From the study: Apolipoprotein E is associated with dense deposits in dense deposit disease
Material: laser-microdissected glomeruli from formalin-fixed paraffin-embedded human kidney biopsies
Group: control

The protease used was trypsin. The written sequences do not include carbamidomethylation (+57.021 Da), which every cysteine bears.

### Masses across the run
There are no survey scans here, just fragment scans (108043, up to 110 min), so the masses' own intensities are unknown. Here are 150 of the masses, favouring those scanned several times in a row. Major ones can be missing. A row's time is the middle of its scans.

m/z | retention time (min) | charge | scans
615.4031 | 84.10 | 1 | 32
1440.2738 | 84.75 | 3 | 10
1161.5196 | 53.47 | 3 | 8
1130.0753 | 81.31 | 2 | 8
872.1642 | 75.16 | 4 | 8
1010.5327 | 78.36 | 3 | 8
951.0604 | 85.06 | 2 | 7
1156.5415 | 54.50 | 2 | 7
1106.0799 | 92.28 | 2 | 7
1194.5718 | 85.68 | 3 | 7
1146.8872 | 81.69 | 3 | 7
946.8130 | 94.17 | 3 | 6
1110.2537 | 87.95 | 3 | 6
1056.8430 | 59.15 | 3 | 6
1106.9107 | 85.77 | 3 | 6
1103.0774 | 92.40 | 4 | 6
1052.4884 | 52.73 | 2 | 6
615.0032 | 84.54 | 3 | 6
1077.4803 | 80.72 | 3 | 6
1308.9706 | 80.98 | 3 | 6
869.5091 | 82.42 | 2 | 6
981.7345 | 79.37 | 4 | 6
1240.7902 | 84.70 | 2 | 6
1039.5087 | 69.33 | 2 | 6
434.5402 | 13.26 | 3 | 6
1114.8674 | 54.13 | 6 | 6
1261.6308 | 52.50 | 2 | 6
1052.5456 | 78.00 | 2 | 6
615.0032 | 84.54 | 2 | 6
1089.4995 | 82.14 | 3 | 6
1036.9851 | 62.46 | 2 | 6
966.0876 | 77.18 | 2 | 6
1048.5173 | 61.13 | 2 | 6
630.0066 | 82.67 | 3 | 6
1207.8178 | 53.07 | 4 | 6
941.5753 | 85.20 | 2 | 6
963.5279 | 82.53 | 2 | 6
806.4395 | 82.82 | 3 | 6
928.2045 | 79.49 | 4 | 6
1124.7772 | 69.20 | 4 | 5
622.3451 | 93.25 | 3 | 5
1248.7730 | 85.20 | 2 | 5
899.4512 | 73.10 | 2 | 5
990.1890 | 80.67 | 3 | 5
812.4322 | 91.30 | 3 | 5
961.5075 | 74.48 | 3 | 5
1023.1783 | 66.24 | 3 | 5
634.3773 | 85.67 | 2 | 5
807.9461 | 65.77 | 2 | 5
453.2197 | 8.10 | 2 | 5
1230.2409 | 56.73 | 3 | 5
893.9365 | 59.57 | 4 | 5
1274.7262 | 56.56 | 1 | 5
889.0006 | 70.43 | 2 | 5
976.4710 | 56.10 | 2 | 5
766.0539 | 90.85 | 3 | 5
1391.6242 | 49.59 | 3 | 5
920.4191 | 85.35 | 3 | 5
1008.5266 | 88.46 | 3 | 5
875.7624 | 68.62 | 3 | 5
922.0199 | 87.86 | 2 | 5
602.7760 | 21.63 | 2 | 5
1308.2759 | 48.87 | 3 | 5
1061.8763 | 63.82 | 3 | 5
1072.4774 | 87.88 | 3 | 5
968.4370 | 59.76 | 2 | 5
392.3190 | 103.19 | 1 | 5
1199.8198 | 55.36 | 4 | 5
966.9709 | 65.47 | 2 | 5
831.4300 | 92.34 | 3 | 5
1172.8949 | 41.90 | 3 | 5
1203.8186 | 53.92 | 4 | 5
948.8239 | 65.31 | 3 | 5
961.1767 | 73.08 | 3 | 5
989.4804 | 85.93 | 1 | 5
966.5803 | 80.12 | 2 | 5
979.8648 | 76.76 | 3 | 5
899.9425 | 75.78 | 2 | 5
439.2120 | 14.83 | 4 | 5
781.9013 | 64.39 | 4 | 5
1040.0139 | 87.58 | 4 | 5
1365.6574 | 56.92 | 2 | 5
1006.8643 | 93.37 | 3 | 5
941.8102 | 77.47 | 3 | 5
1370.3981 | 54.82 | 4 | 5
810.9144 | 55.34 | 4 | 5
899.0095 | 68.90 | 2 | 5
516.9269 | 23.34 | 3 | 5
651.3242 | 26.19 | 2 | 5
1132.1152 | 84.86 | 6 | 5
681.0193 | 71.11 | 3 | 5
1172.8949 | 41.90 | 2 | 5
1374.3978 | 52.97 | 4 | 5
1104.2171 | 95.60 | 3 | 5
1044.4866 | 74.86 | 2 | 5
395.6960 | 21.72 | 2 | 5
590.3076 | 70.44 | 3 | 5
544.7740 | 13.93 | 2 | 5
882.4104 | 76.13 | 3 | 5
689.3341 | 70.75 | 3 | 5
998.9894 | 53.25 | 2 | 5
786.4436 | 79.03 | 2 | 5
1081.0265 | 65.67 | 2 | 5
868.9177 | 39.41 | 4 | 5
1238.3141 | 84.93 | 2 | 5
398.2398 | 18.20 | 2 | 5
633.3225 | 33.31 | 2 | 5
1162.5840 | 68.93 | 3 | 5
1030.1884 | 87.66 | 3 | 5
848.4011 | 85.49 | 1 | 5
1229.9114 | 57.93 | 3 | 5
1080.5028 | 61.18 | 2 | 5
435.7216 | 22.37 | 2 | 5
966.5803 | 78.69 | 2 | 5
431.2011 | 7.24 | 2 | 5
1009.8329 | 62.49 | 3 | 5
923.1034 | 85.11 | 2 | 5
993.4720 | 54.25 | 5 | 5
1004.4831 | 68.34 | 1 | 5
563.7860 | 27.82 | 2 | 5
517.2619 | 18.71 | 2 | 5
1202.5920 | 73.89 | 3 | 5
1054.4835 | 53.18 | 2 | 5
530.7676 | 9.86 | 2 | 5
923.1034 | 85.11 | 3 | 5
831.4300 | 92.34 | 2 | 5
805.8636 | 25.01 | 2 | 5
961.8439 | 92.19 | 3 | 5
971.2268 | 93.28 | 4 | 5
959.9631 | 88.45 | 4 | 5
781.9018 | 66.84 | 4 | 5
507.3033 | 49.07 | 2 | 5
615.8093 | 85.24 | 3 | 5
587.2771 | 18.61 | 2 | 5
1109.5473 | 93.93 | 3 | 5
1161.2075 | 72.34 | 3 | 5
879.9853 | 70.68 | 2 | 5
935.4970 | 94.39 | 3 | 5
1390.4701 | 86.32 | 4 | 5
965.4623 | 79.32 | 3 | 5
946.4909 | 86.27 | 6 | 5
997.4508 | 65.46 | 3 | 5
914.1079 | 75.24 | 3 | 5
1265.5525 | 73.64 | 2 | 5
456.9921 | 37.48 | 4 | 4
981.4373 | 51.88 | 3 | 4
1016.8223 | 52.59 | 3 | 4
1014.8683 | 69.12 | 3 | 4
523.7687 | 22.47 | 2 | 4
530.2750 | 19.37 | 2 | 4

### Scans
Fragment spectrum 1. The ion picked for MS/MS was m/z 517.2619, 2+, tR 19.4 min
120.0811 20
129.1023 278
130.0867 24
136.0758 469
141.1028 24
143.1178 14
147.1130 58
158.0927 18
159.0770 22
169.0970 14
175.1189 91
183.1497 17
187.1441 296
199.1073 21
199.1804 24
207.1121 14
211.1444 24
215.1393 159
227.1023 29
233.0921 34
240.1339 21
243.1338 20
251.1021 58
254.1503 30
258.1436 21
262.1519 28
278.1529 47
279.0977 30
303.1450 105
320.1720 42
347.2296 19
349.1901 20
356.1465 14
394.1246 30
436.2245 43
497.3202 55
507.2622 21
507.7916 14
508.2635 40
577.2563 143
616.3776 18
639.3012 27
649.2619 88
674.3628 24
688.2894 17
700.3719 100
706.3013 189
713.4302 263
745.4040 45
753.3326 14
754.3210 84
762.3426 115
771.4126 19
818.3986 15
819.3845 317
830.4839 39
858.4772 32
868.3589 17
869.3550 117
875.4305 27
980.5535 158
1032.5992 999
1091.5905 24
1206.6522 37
Peptide: TLLEGEESR (0.99)
Source protein: Keratin, type II cytoskeletal 1 (KRT1, P04264) (or a close relative), a common contaminant
Annotation:
- 175.1189: y(1)
- 262.1519: y(2)
- 577.2563: y(5)
- 706.3013: y(6)
- 819.3845: y(7)
- 215.1393: b(2)
- 158.0927: y(1)-NH3
- 688.2894: y(6)-H2O
- 187.1441: a(2)
Probable co-eluting peptide: YRPGTVALR, charge 2, m/z 516.80; its peaks: b(2) 320.1720, y(6) 616.3776, b(6) 674.3628, y(7) 713.4302, b(7) 745.4040

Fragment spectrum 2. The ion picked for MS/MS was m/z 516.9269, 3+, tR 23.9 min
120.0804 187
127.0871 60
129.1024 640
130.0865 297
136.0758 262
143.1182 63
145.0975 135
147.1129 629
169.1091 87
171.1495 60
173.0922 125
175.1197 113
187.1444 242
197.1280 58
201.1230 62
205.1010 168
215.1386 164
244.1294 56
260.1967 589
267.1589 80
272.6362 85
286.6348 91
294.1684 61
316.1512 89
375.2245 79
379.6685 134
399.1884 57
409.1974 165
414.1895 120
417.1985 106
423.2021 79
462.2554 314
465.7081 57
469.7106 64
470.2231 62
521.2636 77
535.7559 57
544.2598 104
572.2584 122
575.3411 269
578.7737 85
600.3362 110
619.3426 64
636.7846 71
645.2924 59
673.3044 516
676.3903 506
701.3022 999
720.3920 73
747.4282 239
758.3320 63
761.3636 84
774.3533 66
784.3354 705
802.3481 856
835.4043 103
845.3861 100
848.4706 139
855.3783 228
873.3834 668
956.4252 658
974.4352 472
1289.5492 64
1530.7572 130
Peptide: HRDYETATLSDIK (0.99)
Source protein: Alpha-actinin-4 (ACTN4, O43707)
Annotation:
- 147.1129: y(1)
- 260.1967: y(2)
- 375.2245: y(3)
- 462.2554: y(4)
- 575.3411: y(5)
- 676.3903: y(6)
- 747.4282: y(7)
- 848.4706: y(8)
- 294.1684: b(2)
- 409.1974: b(3)
- 205.1010: b(3)++
- 572.2584: b(4)
- 286.6348: b(4)++
- 701.3022: b(5)
- 802.3481: b(6)
- 873.3834: b(7)
- 974.4352: b(8)
- 544.2598: b(9)++
- 645.2924: b(11)++
- 129.1024: y(1)-H2O
- 130.0865: y(1)-NH3
- 784.3354: b(6)-H2O
- 855.3783: b(7)-H2O
- 956.4252: b(8)-H2O
- 535.7559: b(9)-NH3++
- 578.7737: b(10)-H2O++
- 636.7846: b(11)-NH3++
- 673.3044: a(5)
- 774.3533: a(6)
- 845.3861: a(7)
- 145.0975: int. TA-CO
- 173.0922: int. TA
- 187.1444: int. TL-CO
- 197.1280: int. TL-H2O
- 201.1230: int. LS
- 215.1386: int. TL
- 316.1512: int. LSD
- 417.1985: int. TLSD
- 136.0758: Imm-Y

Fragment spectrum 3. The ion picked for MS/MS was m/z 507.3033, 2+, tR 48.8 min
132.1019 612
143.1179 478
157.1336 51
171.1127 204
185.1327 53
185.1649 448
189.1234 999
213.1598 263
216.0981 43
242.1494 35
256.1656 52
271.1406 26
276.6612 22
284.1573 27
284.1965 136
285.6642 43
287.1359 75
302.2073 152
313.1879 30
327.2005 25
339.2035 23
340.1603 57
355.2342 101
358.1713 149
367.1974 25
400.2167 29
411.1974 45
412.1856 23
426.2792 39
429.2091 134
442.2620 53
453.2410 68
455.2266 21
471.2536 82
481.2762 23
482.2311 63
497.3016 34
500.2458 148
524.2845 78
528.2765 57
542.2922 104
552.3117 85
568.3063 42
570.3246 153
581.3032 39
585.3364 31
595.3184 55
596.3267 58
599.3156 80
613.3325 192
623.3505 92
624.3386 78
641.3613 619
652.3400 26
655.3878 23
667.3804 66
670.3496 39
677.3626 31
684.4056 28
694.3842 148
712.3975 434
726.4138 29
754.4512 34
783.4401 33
Peptide: LVAASQAALGL (0.99)
Source protein: Albumin (ALB, P02768)
Annotation:
- 132.1019: y(1)
- 189.1234: y(2)
- 302.2073: y(3)
- 213.1598: b(2)
- 284.1965: b(3)
- 355.2342: b(4)
- 442.2620: b(5)
- 570.3246: b(6)
- 641.3613: b(7)
- 712.3975: b(8)
- 171.1127: y(2)-H2O
- 783.4401: y(9)-H2O
- 552.3117: b(6)-H2O
- 623.3505: b(7)-H2O
- 624.3386: b(7)-NH3
- 694.3842: b(8)-H2O
- 185.1649: a(2)
- 684.4056: a(8)
- 216.0981: int. SQ
- 242.1494: int. VAA
- 256.1656: int. AAL
- 271.1406: int. QAA
- 287.1359: int. ASQ
- 313.1879: int. AALG
- 358.1713: int. AASQ

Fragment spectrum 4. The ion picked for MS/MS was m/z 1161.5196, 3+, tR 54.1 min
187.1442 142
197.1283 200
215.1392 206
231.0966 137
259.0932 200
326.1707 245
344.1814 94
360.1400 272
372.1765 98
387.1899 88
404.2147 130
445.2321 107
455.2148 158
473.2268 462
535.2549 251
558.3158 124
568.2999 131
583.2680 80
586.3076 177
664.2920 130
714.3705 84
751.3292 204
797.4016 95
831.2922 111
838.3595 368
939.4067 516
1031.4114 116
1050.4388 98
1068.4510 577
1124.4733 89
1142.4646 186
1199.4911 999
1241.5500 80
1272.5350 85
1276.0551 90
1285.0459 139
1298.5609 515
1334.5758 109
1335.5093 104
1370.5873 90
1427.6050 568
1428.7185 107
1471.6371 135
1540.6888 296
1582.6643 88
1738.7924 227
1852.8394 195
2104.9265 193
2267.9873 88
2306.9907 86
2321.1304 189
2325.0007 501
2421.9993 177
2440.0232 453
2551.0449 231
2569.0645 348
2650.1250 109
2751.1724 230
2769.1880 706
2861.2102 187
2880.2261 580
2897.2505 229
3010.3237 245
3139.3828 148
Peptide: LTEELQTVEN(+0.98)GYHDNPTLEVMETSSEMQEK (0.98)
Source protein: Podocalyxin (PODXL, O00592)
Annotation:
- 404.2147: y(3)
- 535.2549: y(4)
- 664.2920: y(5)
- 751.3292: y(6)
- 838.3595: y(7)
- 939.4067: y(8)
- 1068.4510: y(9)
- 1199.4911: y(10)
- 1298.5609: y(11)
- 1427.6050: y(12)
- 1540.6888: y(13)
- 1738.7924: y(15)
- 1852.8394: y(16)
- 2104.9265: y(18)
- 2267.9873: y(19)
- 2325.0007: y(20)
- 2440.0232: y(21)
- 2569.0645: y(22)
- 1285.0459: y(22)++
- 1334.5758: y(23)++
- 2769.1880: y(24)
- 2897.2505: y(25)
- 3010.3237: y(26)
- 3139.3828: y(27)
- 215.1392: b(2)
- 344.1814: b(3)
- 473.2268: b(4)
- 586.3076: b(5)
- 714.3705: b(6)
- 387.1899: y(3)-NH3
- 1050.4388: y(9)-H2O
- 2306.9907: y(20)-H2O
- 2421.9993: y(21)-H2O
- 2551.0449: y(22)-H2O
- 2650.1250: y(23)-H2O
- 2751.1724: y(24)-H2O
- 2880.2261: y(25)-NH3
- 197.1283: b(2)-H2O
- 326.1707: b(3)-H2O
- 455.2148: b(4)-H2O
- 568.2999: b(5)-H2O
- 797.4016: b(7)-H2O
- 187.1442: a(2)
- 445.2321: a(4)
- 558.3158: a(5)
- 231.0966: int. TE
- 259.0932: int. EE
- 360.1400: int. TEE
- 372.1765: int. EEL

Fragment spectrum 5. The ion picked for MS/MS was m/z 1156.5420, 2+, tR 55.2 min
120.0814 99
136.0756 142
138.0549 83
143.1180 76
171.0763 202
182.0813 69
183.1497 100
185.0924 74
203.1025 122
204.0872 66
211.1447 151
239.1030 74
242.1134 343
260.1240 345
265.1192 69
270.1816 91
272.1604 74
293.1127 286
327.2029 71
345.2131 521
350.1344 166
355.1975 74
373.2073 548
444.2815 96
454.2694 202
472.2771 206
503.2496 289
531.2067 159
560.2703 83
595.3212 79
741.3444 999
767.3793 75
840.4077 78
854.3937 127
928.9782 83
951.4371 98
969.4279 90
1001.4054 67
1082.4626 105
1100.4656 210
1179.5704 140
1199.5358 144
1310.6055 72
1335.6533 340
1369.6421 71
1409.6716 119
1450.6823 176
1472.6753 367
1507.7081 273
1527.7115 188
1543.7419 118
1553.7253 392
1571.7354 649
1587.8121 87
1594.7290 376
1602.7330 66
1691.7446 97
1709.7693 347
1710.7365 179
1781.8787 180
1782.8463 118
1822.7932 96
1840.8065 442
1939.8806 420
Peptide: TTGIVMDSGDGVTHTVPIYEGY (0.99)
Source protein: Actin, cytoplasmic 2 (ACTG1, P63261) (or a close relative)
Annotation:
- 182.0813: y(1)
- 239.1030: y(2)
- 531.2067: y(4)
- 741.3444: y(6)
- 840.4077: y(7)
- 1179.5704: y(10)
- 1335.6533: y(12)
- 1450.6823: y(13)
- 1507.7081: y(14)
- 1594.7290: y(15)
- 1709.7693: y(16)
- 1840.8065: y(17)
- 1939.8806: y(18)
- 203.1025: b(2)
- 260.1240: b(3)
- 373.2073: b(4)
- 472.2771: b(5)
- 1472.6753: b(15)
- 1571.7354: b(16)
- 1781.8787: b(18)
- 350.1344: y(3)-H2O
- 1691.7446: y(16)-H2O
- 1822.7932: y(17)-H2O
- 185.0924: b(2)-H2O
- 242.1134: b(3)-H2O
- 355.1975: b(4)-H2O
- 454.2694: b(5)-H2O
- 1553.7253: b(16)-H2O
- 345.2131: a(4)
- 444.2815: a(5)
- 1543.7419: a(16)
- 183.1497: int. PI-CO
- 211.1447: int. PI
- 265.1192: int. YE-CO
- 270.1816: int. GIV
- 272.1604: int. TGI
- 293.1127: int. YE
- 503.2496: int. PIYE
- 560.2703: int. PIYEG
- 136.0756: Imm-Y

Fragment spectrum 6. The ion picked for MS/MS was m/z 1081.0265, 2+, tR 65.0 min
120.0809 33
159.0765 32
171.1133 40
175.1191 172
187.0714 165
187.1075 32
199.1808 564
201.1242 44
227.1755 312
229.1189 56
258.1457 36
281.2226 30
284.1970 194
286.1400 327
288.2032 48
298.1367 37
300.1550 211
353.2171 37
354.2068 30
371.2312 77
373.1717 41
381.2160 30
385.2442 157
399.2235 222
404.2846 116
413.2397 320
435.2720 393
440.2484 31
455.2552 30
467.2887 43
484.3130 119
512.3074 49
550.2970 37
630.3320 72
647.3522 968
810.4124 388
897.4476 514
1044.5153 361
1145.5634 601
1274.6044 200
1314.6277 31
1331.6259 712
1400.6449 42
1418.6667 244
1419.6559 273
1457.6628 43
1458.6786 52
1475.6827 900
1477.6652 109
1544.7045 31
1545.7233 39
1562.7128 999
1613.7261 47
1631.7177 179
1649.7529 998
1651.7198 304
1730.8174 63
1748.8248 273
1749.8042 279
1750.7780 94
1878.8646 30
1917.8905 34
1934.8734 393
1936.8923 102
Peptide: LIGEVSSGSGETFSYPDFLR (0.99)
Source protein: Allograft inflammatory factor 1 (AIF1, P55008)
Annotation:
- 175.1191: y(1)
- 288.2032: y(2)
- 435.2720: y(3)
- 550.2970: y(4)
- 647.3522: y(5)
- 810.4124: y(6)
- 897.4476: y(7)
- 1044.5153: y(8)
- 1145.5634: y(9)
- 1274.6044: y(10)
- 1331.6259: y(11)
- 1418.6667: y(12)
- 1475.6827: y(13)
- 1562.7128: y(14)
- 1649.7529: y(15)
- 1748.8248: y(16)
- 1934.8734: y(18)
- 227.1755: b(2)
- 284.1970: b(3)
- 413.2397: b(4)
- 512.3074: b(5)
- 1400.6449: y(12)-H2O
- 1457.6628: y(13)-H2O
- 1544.7045: y(14)-H2O
- 1730.8174: y(16)-H2O
- 199.1808: a(2)
- 385.2442: a(4)
- 484.3130: a(5)
- 159.0765: int. GE-CO
- 171.1133: int. IG
- 187.0714: int. GE
- 187.1075: int. VS
- 201.1242: int. EV-CO
- 229.1189: int. EV
- 286.1400: int. GEV
- 300.1550: int. IGE
- 373.1717: int. GEVS
- 399.2235: int. IGEV
- 120.0809: Imm-F
- 1458.6786: y(13)-H2O 13C

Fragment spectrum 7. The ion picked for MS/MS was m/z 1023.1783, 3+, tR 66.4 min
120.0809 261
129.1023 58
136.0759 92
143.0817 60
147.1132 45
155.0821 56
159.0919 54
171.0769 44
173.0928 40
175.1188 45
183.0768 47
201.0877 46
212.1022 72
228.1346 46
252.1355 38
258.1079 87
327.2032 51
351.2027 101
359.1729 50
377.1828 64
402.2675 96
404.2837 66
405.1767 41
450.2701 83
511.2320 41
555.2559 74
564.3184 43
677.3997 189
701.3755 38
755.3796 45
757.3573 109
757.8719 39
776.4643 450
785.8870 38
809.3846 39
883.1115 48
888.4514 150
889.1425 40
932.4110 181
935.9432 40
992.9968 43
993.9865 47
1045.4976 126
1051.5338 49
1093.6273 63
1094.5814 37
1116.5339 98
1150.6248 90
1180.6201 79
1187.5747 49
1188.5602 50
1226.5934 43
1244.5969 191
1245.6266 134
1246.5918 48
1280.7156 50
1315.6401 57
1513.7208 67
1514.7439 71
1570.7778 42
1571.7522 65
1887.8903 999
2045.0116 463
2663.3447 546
Peptide: EAGFPPGVVNIVPGYGPTAGAAISSHMDIDK (0.99)
Source protein: Aldehyde dehydrogenase 1A1 (ALDH1A1, P00352)
Annotation:
- 147.1132: y(1)
- 932.4110: y(8)
- 1045.4976: y(9)
- 1116.5339: y(10)
- 1187.5747: y(11)
- 1244.5969: y(12)
- 1315.6401: y(13)
- 1513.7208: y(15)
- 757.3573: y(15)++
- 1570.7778: y(16)
- 785.8870: y(16)++
- 1887.8903: y(19)
- 993.9865: y(20)++
- 2663.3447: y(27)
- 201.0877: b(2)
- 258.1079: b(3)
- 405.1767: b(4)
- 755.3796: b(8)
- 1180.6201: b(12)
- 129.1023: y(1)-H2O
- 1226.5934: y(12)-H2O
- 935.9432: y(19)-NH3++
- 183.0768: b(2)-H2O
- 173.0928: a(2)
- 377.1828: a(4)
- 143.0817: int. AA
- 155.0821: int. PG
- 228.1346: int. NI
- 252.1355: int. PPG
- 327.2032: int. VNI
- 351.2027: int. PPGV
- 450.2701: int. PPGVV
- 120.0809: Imm-F
- 136.0759: Imm-Y

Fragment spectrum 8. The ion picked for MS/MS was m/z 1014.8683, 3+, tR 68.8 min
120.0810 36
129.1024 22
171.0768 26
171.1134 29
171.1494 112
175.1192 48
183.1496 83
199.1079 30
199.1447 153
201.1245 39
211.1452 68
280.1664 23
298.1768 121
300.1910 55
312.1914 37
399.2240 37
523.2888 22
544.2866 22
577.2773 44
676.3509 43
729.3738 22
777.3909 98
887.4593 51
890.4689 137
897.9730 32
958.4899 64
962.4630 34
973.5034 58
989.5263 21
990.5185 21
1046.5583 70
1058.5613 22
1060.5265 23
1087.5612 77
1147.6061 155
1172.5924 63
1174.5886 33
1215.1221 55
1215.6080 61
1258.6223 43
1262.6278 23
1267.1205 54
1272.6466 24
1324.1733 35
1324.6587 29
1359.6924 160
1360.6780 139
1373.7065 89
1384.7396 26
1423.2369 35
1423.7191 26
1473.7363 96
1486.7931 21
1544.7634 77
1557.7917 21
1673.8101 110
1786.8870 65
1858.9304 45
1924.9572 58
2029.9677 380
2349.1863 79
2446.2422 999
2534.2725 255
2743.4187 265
Peptide: VVTPLSPPTNLHLEANPDTGVLTVSWER (0.99)
Source protein: Fibronectin (FN1, P02751)
Annotation:
- 175.1192: y(1)
- 577.2773: y(4)
- 676.3509: y(5)
- 777.3909: y(6)
- 890.4689: y(7)
- 989.5263: y(8)
- 1046.5583: y(9)
- 1147.6061: y(10)
- 1262.6278: y(11)
- 1359.6924: y(12)
- 1473.7363: y(13)
- 1544.7634: y(14)
- 1673.8101: y(15)
- 1786.8870: y(16)
- 962.4630: y(17)++
- 2349.1863: y(21)
- 2446.2422: y(22)
- 1267.1205: y(23)++
- 2743.4187: y(25)
- 199.1447: b(2)
- 300.1910: b(3)
- 1215.1221: y(22)-NH3++
- 1258.6223: y(23)-NH3++
- 990.5185: b(19)-NH3++
- 171.1494: a(2)
- 171.1134: int. TP-CO
- 183.1496: int. PL-CO
- 199.1079: int. TP
- 201.1245: int. VT
- 211.1452: int. PL
- 280.1664: int. VTP-H2O
- 298.1768: int. VTP
- 312.1914: int. TPL
- 399.2240: int. TPLS
- 523.2888: int. PPTNL

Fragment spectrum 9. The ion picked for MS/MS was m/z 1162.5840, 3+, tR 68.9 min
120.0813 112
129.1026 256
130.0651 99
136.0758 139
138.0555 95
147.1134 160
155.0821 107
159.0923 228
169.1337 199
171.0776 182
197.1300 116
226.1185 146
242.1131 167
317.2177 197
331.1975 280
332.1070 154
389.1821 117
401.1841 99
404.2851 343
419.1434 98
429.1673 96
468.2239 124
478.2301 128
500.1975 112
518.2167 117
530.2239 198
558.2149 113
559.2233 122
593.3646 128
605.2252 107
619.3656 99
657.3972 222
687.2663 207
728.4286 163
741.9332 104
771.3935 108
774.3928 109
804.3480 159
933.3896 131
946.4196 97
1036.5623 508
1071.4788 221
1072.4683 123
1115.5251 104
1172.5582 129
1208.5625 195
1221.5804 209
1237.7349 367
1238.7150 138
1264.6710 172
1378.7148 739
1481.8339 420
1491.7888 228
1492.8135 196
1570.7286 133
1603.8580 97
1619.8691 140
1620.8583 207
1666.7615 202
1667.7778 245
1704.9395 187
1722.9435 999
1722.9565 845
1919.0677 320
Peptide: EEGPYEVEVTYDGVPVPGSPFPLEAVAPTKPSK (0.90)
Source protein: Filamin-A (FLNA, P21333)
Annotation:
- 147.1134: y(1)
- 331.1975: y(3)
- 657.3972: y(6)
- 728.4286: y(7)
- 1237.7349: y(12)
- 619.3656: y(12)++
- 1481.8339: y(14)
- 1722.9435: y(17)
- 1919.0677: y(19)
- 804.3480: b(7)
- 933.3896: b(8)
- 129.1026: y(1)-H2O
- 1704.9395: y(17)-H2O
- 558.2149: b(5)-H2O
- 687.2663: b(6)-H2O
- 242.1131: int. PGS
- 389.1821: int. GSPF
- 120.0813: Imm-F
- 136.0758: Imm-Y

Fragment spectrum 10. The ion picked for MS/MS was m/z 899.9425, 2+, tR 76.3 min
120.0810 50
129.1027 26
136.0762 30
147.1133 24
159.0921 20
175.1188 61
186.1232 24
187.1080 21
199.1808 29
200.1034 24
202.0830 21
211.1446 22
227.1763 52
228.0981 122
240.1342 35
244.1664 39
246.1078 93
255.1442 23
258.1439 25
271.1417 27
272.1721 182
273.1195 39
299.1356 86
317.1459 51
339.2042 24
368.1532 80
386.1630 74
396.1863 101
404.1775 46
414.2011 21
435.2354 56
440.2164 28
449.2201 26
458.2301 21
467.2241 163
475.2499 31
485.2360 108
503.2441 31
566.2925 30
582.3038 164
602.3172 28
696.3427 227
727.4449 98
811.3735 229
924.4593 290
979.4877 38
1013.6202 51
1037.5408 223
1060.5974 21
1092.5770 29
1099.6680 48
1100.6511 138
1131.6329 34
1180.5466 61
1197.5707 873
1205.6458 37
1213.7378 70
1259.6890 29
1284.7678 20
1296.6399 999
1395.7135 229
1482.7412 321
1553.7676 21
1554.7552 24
Peptide: SGTASVVCLLN(+0.98)NFYPR (0.95) or SGTASVVCLLNN(+0.98)FYPR (0.05)
Source protein: Immunoglobulin kappa light chain (P0DOX7) (or a close relative)
Annotation (first sequence):
- 175.1188: y(1)
- 272.1721: y(2)
- 435.2354: y(3)
- 582.3038: y(4)
- 696.3427: y(5)
- 811.3735: y(6)
- 924.4593: y(7)
- 1037.5408: y(8)
- 1197.5707: y(9)
- 1296.6399: y(10)
- 1395.7135: y(11)
- 1482.7412: y(12)
- 1553.7676: y(13)
- 246.1078: b(3)
- 317.1459: b(4)
- 404.1775: b(5)
- 503.2441: b(6)
- 602.3172: b(7)
- 255.1442: y(2)-NH3
- 1180.5466: y(9)-NH3
- 228.0981: b(3)-H2O
- 299.1356: b(4)-H2O
- 386.1630: b(5)-H2O
- 485.2360: b(6)-H2O
- 475.2499: a(6)
- 187.1080: int. SV
- 199.1808: int. LL-CO
- 227.1763: int. LL
- 240.1342: int. ASV-H2O
- 258.1439: int. ASV
- 120.0810: Imm-F
- 136.0762: Imm-Y

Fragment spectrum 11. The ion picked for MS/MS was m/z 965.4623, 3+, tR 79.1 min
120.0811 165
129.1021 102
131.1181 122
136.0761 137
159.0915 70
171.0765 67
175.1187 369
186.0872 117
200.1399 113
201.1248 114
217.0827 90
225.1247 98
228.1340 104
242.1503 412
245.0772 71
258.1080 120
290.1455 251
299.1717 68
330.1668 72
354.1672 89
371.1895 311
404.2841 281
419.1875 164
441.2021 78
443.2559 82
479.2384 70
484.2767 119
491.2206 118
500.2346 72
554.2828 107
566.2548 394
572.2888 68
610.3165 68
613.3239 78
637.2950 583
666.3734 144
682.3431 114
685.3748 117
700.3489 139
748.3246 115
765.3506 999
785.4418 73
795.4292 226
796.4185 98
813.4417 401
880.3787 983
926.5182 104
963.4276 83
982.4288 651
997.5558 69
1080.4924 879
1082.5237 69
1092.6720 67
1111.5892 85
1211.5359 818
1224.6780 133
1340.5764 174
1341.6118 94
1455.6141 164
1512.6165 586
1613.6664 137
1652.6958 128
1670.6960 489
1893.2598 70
Peptide: LQELESLIANLGTGDEMVTDQAFEDR (0.99)
Source protein: Laminin subunit gamma-1 (LAMC1, P11047)
Annotation:
- 175.1187: y(1)
- 290.1455: y(2)
- 419.1875: y(3)
- 566.2548: y(4)
- 637.2950: y(5)
- 765.3506: y(6)
- 880.3787: y(7)
- 491.2206: y(8)++
- 1080.4924: y(9)
- 1211.5359: y(10)
- 1340.5764: y(11)
- 1455.6141: y(12)
- 1512.6165: y(13)
- 1613.6664: y(14)
- 1670.6960: y(15)
- 242.1503: b(2)
- 371.1895: b(3)
- 484.2767: b(4)
- 613.3239: b(5)
- 700.3489: b(6)
- 813.4417: b(7)
- 926.5182: b(8)
- 997.5558: b(9)
- 1111.5892: b(10)
- 1224.6780: b(11)
- 748.3246: y(6)-NH3
- 963.4276: y(8)-H2O
- 1652.6958: y(15)-H2O
- 225.1247: b(2)-NH3
- 354.1672: b(3)-NH3
- 682.3431: b(6)-H2O
- 795.4292: b(7)-H2O
- 796.4185: b(7)-NH3
- 785.4418: a(7)
- 186.0872: int. AN
- 200.1399: int. NL-CO
- 201.1248: int. SL
- 217.0827: int. ES
- 228.1340: int. NL
- 245.0772: int. DE
- 258.1080: int. QE
- 299.1717: int. IAN
- 330.1668: int. LES
- 500.2346: int. QELE
- 120.0811: Imm-F

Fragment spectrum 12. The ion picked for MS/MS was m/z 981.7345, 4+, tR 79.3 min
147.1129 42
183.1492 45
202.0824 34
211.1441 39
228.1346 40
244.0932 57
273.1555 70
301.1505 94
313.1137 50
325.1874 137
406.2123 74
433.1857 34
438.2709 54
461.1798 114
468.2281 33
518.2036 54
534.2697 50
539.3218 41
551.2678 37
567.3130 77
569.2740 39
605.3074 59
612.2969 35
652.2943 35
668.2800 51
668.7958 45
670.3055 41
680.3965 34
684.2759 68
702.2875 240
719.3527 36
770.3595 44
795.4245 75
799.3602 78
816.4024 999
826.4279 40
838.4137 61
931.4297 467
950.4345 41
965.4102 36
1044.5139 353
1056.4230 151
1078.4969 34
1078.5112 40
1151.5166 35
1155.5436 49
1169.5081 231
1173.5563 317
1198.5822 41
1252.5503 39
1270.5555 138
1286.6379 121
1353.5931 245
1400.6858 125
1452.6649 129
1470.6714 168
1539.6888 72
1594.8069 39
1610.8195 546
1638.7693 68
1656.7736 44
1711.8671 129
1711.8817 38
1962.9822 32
Peptide: SGGVCGPSPPCITTVSVNESLLTPLNLEIDPNAQCVK (0.99)
Source protein: Keratin, type II cuticular Hb6 (KRT86, O43790) (or a close relative), a common contaminant
Annotation:
- 147.1129: y(1)
- 406.2123: y(3)
- 534.2697: y(4)
- 605.3074: y(5)
- 719.3527: y(6)
- 816.4024: y(7)
- 931.4297: y(8)
- 1044.5139: y(9)
- 1173.5563: y(10)
- 1286.6379: y(11)
- 1400.6858: y(12)
- 1610.8195: y(14)
- 1711.8671: y(15)
- 202.0824: b(3)
- 301.1505: b(4)
- 461.1798: b(5)
- 518.2036: b(6)
- 702.2875: b(8)
- 1056.4230: b(11)
- 1169.5081: b(12)
- 1270.5555: b(13)
- 1470.6714: b(15)
- 1656.7736: b(17)
- 1155.5436: y(10)-H2O
- 684.2759: b(8)-H2O
- 1252.5503: b(13)-H2O
- 1353.5931: b(14)-H2O
- 1452.6649: b(15)-H2O
- 1539.6888: b(16)-H2O
- 1638.7693: b(17)-H2O
- 273.1555: a(4)
- 433.1857: a(5)
- 183.1492: int. PL-CO
- 211.1441: int. PL
- 228.1346: int. LN
- 244.0932: int. NE
- 325.1874: int. PLN
- 438.2709: int. PLNL
- 468.2281: int. PPCI
- 567.3130: int. PLNLE
- 569.2740: int. PPCIT
- 680.3965: int. PLNLEI

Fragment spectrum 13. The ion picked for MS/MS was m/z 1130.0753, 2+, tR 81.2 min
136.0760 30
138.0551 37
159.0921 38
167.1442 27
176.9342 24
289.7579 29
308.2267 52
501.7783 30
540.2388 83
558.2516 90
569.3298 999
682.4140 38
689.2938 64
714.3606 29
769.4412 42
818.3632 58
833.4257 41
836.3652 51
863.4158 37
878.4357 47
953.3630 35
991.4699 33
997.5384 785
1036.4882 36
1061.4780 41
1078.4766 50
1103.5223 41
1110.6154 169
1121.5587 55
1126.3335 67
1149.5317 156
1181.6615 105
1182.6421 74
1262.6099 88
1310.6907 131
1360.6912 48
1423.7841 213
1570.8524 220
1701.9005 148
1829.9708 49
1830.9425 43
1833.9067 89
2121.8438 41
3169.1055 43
Peptide: GTEAAGAMFLEAIPMSIPPEVK (0.99)
Source protein: Alpha-1-antitrypsin (SERPINA1, P01009)
Annotation:
- 569.3298: y(5)
- 682.4140: y(6)
- 769.4412: y(7)
- 997.5384: y(9)
- 1110.6154: y(10)
- 1181.6615: y(11)
- 1310.6907: y(12)
- 1423.7841: y(13)
- 1570.8524: y(14)
- 1701.9005: y(15)
- 1829.9708: y(17)
- 558.2516: b(7)
- 689.2938: b(8)
- 836.3652: b(9)
- 1078.4766: b(11)
- 1149.5317: b(12)
- 1262.6099: b(13)
- 540.2388: b(7)-H2O
- 818.3632: b(9)-H2O
- 1121.5587: precursor-NH3++

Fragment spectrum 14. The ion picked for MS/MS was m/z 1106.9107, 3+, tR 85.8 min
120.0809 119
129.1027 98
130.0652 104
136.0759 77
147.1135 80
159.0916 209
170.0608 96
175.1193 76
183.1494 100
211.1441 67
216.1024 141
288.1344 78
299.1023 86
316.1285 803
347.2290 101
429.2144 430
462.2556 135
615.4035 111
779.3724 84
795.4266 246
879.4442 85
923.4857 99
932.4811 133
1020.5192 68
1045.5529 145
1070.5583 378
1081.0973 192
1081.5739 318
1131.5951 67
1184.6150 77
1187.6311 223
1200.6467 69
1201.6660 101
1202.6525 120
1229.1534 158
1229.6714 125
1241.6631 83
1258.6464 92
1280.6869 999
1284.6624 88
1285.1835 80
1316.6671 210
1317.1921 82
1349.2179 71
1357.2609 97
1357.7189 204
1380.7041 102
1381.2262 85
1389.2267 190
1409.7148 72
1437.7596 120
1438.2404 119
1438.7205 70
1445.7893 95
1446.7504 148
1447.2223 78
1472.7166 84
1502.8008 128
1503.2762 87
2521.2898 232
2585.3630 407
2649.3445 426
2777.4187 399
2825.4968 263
Peptide: WELLQQM(+15.99)NVGTRPINLEPIFQGYIDSLK (0.99)
Source protein: Keratin, type II cytoskeletal 2 epidermal (KRT2, P35908) (or a close relative), a common contaminant
Annotation:
- 147.1135: y(1)
- 347.2290: y(3)
- 462.2556: y(4)
- 795.4266: y(7)
- 923.4857: y(8)
- 1070.5583: y(9)
- 1280.6869: y(11)
- 1409.7148: y(12)
- 1081.0973: y(19)++
- 1187.6311: y(21)++
- 2521.2898: y(22)
- 2649.3445: y(23)
- 2777.4187: y(24)
- 1389.2267: y(24)++
- 316.1285: b(2)
- 429.2144: b(3)
- 1472.7166: b(12)
- 129.1027: y(1)-H2O
- 2585.3630: y(23)-CH4SO
- 1316.6671: y(23)-NH3++
- 1380.7041: y(24)-NH3++
- 288.1344: a(2)
- 183.1494: int. PI-CO
- 211.1441: int. PI
- 120.0809: Imm-F
- 136.0759: Imm-Y
- 159.0916: Imm-W

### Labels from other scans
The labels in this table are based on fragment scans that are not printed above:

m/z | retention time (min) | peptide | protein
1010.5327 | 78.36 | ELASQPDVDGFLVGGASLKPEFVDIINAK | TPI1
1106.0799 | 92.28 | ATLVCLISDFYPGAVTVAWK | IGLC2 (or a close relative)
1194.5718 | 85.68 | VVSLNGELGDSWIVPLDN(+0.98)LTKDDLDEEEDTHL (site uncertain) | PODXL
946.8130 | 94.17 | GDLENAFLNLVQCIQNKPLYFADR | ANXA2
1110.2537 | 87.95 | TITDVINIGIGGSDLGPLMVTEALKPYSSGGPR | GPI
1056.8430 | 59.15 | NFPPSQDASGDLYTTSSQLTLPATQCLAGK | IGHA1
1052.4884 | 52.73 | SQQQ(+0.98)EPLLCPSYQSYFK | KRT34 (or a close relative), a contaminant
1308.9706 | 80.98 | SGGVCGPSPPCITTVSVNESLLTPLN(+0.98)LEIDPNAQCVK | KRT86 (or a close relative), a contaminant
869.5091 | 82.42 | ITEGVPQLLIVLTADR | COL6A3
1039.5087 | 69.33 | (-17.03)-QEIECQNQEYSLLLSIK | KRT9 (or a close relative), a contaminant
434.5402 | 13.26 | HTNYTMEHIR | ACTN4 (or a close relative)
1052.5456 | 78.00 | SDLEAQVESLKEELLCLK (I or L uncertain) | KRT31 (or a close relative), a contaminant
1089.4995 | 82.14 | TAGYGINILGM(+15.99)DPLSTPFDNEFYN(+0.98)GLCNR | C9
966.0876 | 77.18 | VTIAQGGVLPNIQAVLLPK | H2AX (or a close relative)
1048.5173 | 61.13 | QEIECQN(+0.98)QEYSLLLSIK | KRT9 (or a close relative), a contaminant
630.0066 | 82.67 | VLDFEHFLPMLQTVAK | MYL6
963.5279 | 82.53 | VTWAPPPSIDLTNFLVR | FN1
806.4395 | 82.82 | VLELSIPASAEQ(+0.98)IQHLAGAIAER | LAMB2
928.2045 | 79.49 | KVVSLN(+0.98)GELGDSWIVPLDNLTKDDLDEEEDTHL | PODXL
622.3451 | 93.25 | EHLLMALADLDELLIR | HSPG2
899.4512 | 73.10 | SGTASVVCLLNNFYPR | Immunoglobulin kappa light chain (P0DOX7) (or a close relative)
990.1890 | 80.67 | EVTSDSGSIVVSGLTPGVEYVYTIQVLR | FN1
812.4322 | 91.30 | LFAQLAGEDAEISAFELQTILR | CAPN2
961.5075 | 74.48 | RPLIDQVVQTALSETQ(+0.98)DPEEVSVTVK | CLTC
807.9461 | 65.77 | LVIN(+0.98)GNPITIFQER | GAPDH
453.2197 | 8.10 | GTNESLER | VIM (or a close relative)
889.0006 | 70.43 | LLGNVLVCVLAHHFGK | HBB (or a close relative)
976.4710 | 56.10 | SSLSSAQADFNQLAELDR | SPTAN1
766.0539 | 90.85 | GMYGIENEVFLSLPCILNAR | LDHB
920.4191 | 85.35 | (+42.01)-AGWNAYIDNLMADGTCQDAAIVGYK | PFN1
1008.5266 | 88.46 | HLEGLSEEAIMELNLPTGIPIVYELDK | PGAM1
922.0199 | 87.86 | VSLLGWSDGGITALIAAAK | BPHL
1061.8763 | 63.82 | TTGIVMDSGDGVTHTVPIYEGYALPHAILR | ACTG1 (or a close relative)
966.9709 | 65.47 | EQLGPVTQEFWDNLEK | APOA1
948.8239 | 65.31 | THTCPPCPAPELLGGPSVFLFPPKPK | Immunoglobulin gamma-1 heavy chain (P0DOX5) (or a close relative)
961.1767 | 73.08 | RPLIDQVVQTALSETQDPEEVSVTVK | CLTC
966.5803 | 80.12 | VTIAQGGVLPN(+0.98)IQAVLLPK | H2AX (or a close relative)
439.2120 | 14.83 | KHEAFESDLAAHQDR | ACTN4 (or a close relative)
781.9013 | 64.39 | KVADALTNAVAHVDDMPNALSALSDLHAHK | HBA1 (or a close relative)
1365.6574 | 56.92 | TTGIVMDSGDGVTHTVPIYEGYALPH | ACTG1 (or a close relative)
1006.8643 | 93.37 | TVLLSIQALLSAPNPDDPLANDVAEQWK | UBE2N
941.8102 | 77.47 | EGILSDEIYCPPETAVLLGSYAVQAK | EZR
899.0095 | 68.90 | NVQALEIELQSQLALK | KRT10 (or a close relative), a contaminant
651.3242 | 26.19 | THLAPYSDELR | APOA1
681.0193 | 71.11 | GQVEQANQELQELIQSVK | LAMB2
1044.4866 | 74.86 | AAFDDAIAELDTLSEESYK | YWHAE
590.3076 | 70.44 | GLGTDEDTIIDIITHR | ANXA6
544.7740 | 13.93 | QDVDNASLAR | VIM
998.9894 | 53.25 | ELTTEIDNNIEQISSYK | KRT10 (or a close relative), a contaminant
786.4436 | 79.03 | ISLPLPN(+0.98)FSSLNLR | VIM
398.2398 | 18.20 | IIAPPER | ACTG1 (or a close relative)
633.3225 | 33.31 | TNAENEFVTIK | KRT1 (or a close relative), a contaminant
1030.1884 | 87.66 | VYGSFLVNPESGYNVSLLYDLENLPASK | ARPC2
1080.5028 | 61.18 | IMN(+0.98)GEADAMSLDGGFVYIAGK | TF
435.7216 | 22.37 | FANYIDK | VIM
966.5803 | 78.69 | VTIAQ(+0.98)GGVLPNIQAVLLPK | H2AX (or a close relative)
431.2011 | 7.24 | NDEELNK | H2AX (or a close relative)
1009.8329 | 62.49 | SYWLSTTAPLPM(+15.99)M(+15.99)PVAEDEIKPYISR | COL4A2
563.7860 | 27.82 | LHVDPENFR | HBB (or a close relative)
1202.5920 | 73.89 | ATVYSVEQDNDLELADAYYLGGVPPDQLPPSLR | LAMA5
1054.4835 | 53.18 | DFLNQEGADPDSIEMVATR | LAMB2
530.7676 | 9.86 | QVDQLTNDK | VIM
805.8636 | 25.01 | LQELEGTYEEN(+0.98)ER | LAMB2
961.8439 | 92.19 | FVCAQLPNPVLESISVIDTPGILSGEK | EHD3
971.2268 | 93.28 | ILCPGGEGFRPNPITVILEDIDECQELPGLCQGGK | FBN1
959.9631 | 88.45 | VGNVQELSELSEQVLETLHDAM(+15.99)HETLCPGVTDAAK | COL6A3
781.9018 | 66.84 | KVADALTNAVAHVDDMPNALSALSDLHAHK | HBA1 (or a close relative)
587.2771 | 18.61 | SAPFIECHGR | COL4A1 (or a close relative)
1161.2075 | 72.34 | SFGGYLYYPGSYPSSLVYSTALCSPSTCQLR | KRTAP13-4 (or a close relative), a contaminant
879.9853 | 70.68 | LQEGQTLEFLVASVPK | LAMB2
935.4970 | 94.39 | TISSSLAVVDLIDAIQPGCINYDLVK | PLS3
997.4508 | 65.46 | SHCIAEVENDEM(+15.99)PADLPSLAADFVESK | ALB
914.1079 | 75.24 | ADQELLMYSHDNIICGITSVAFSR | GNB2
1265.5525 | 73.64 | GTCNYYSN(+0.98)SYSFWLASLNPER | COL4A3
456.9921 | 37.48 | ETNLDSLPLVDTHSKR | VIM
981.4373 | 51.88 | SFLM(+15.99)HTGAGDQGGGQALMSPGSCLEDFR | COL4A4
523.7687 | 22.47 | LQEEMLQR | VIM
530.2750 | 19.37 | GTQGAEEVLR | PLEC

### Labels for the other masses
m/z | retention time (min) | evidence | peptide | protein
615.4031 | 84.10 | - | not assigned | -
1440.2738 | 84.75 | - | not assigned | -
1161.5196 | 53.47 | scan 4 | LTEELQTVEN(+0.98)GYHDNPTLEVMETSSEMQEK | PODXL
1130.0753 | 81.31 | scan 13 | GTEAAGAMFLEAIPMSIPPEVK | SERPINA1
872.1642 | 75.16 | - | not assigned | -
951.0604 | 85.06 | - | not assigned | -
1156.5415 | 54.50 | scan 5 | TTGIVMDSGDGVTHTVPIYEGY | ACTG1 (or a close relative)
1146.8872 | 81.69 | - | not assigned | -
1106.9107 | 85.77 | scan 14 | WELLQQM(+15.99)NVGTRPINLEPIFQGYIDSLK | KRT2 (or a close relative), a contaminant
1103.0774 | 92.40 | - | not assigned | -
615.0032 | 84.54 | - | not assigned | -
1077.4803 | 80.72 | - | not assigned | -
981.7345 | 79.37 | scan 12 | SGGVCGPSPPCITTVSVNESLLTPLNLEIDPNAQCVK | KRT86 (or a close relative), a contaminant
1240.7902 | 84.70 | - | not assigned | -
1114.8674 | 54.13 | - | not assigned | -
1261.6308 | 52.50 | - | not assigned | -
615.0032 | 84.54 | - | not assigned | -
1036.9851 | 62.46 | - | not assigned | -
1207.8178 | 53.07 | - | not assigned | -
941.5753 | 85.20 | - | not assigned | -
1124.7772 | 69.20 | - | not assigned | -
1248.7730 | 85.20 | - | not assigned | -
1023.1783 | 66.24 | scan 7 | EAGFPPGVVNIVPGYGPTAGAAISSHMDIDK | ALDH1A1
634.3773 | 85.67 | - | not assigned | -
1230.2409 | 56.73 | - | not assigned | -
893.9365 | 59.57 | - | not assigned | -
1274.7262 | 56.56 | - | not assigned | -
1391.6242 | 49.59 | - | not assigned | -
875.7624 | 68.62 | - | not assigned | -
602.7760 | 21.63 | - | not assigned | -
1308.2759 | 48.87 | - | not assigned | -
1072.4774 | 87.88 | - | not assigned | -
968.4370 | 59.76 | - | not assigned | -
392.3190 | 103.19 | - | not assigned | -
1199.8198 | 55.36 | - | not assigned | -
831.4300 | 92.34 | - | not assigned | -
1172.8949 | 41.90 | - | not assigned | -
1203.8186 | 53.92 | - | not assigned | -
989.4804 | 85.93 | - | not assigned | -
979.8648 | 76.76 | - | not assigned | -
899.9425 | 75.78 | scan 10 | SGTASVVCLLN(+0.98)NFYPR (site uncertain) | Immunoglobulin kappa light chain (P0DOX7) (or a close relative)
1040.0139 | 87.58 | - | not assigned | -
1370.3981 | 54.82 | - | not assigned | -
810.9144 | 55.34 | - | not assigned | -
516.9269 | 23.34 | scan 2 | HRDYETATLSDIK | ACTN4
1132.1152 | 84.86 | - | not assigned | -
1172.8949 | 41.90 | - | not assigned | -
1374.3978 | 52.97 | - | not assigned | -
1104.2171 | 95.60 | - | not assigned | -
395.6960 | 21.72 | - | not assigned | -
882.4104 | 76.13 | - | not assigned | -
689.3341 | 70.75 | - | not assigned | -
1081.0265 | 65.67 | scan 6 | LIGEVSSGSGETFSYPDFLR | AIF1
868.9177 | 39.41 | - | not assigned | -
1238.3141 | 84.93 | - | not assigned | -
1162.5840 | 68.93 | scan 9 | EEGPYEVEVTYDGVPVPGSPFPLEAVAPTKPSK | FLNA
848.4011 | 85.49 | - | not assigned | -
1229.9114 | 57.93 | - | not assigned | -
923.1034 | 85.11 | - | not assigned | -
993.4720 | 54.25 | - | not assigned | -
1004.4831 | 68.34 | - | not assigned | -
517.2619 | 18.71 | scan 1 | TLLEGEESR | KRT1 (or a close relative), a contaminant
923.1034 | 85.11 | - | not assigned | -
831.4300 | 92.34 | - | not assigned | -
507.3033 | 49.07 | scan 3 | LVAASQAALGL | ALB
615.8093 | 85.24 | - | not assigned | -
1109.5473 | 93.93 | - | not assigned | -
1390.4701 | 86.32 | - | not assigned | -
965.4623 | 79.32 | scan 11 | LQELESLIANLGTGDEMVTDQAFEDR | LAMC1
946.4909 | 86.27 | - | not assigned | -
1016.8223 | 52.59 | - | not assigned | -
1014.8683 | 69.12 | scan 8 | VVTPLSPPTNLHLEANPDTGVLTVSWER | FN1

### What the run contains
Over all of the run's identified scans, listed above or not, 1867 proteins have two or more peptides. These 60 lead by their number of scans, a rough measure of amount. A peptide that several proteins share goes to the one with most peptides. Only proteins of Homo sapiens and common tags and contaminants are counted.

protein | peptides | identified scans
Myosin-9 (MYH9, P35579) | 202 | 634
Actin, cytoplasmic 2 (ACTG1, P63261) | 107 | 596
Alpha-actinin-4 (ACTN4, O43707) | 123 | 572
Albumin (ALB, P02768) | 105 | 549
Laminin subunit alpha-5 (LAMA5, O15230) | 152 | 392
Vimentin (VIM, P08670) | 73 | 352
Basement membrane-specific heparan sulfate proteoglycan core protein (HSPG2, P98160) | 167 | 349
Keratin, type II cytoskeletal 1 (KRT1, P04264), a common contaminant | 99 | 333
Laminin subunit beta-2 (LAMB2, P55268) | 121 | 321
Talin-1 (TLN1, Q9Y490) | 144 | 313
Neuroblast differentiation-associated protein AHNAK (AHNAK, Q09666) | 222 | 299
Hemoglobin subunit beta (HBB, P68871) | 44 | 290
Plectin (PLEC, Q15149) | 214 | 289
Keratin, type I cytoskeletal 9 (KRT9, P35527), a common contaminant | 86 | 281
Collagen alpha-3(VI) chain (COL6A3, P12111) | 118 | 255
Spectrin alpha chain, non-erythrocytic 1 (SPTAN1, Q13813) | 155 | 254
Filamin-A (FLNA, P21333) | 124 | 245
Hemoglobin subunit alpha (HBA1, P69905) | 36 | 211
Keratin, type I cytoskeletal 10 (KRT10, P13645), a common contaminant | 84 | 209
Laminin subunit gamma-1 (LAMC1, P11047) | 78 | 208
Keratin, type II cuticular Hb6 (KRT86, O43790), a common contaminant | 65 | 205
Spectrin beta chain, non-erythrocytic 1 (SPTBN1, Q01082) | 123 | 188
Fibronectin (FN1, P02751) | 95 | 187
Nidogen-1 (NID1, P14543) | 68 | 185
Agrin (AGRN, O00468) | 85 | 176
Nestin (NES, P48681) | 84 | 165
Vinculin (VCL, P18206) | 71 | 162
Cytoplasmic dynein 1 heavy chain 1 (DYNC1H1, Q14204) | 128 | 151
Tubulin beta-4B chain (TUBB4B, P68371) | 38 | 146
Complement C3 (C3, P01024) | 86 | 140
Clathrin heavy chain 1 (CLTC, Q00610) | 81 | 139
Collagen alpha-2(IV) chain (COL4A2, P08572) | 45 | 139
Glyceraldehyde-3-phosphate dehydrogenase (GAPDH, P04406) | 37 | 135
Annexin A2 (ANXA2, P07355) | 38 | 134
Keratin, type I cuticular Ha4 (KRT34, O76011), a common contaminant | 42 | 132
Collagen alpha-4(IV) chain (COL4A4, P53420) | 44 | 128
Isoform 2 of Synaptopodin (SYNPO, Q8N3V7-2) | 58 | 123
Keratin, type II cytoskeletal 2 epidermal (KRT2, P35908), a common contaminant | 56 | 122
Prelamin-A/C (LMNA, P02545) | 52 | 122
Desmoplakin (DSP, P15924) | 98 | 121
Ras GTPase-activating-like protein IQGAP2 (IQGAP2, Q13576) | 82 | 116
Collagen alpha-3(IV) chain (COL4A3, Q01955) | 38 | 115
Tubulin alpha-1B chain (TUBA1B, P68363) (or a close relative) | 34 | 115
Neprilysin (MME, P08473) | 43 | 111
Tight junction protein 1 (TJP1, Q07157) | 70 | 108
Keratin, type II cuticular Hb4 (KRT84, Q9NSB2), a common contaminant | 40 | 108
Collagen alpha-1(IV) chain (COL4A1, P02462) | 34 | 105
Trypsin (P00761, Sus scrofa), a common contaminant | 30 | 104
Fibrillin-1 (FBN1, P35555) | 74 | 100
Gelsolin (GSN, P06396) | 45 | 100
Moesin (MSN, P26038) | 45 | 96
Alpha-2-macroglobulin (A2M, P01023) | 59 | 88
Histone H2AX (H2AX, P16104) | 21 | 87
Phosphoglycerate kinase 1 (PGK1, P00558) | 38 | 84
Serotransferrin (TF, P02787) | 48 | 82
Immunoglobulin gamma-1 heavy chain (P0DOX5) | 21 | 82
EH domain-containing protein 3 (EHD3, Q9NZN3) | 39 | 80
Keratin, type I cytoskeletal 14 (KRT14, P02533), a common contaminant | 32 | 80
PDZ and LIM domain protein 2 (PDLIM2, Q96JY6) | 24 | 80
Unconventional myosin-Ic (MYO1C, O00159) | 51 | 77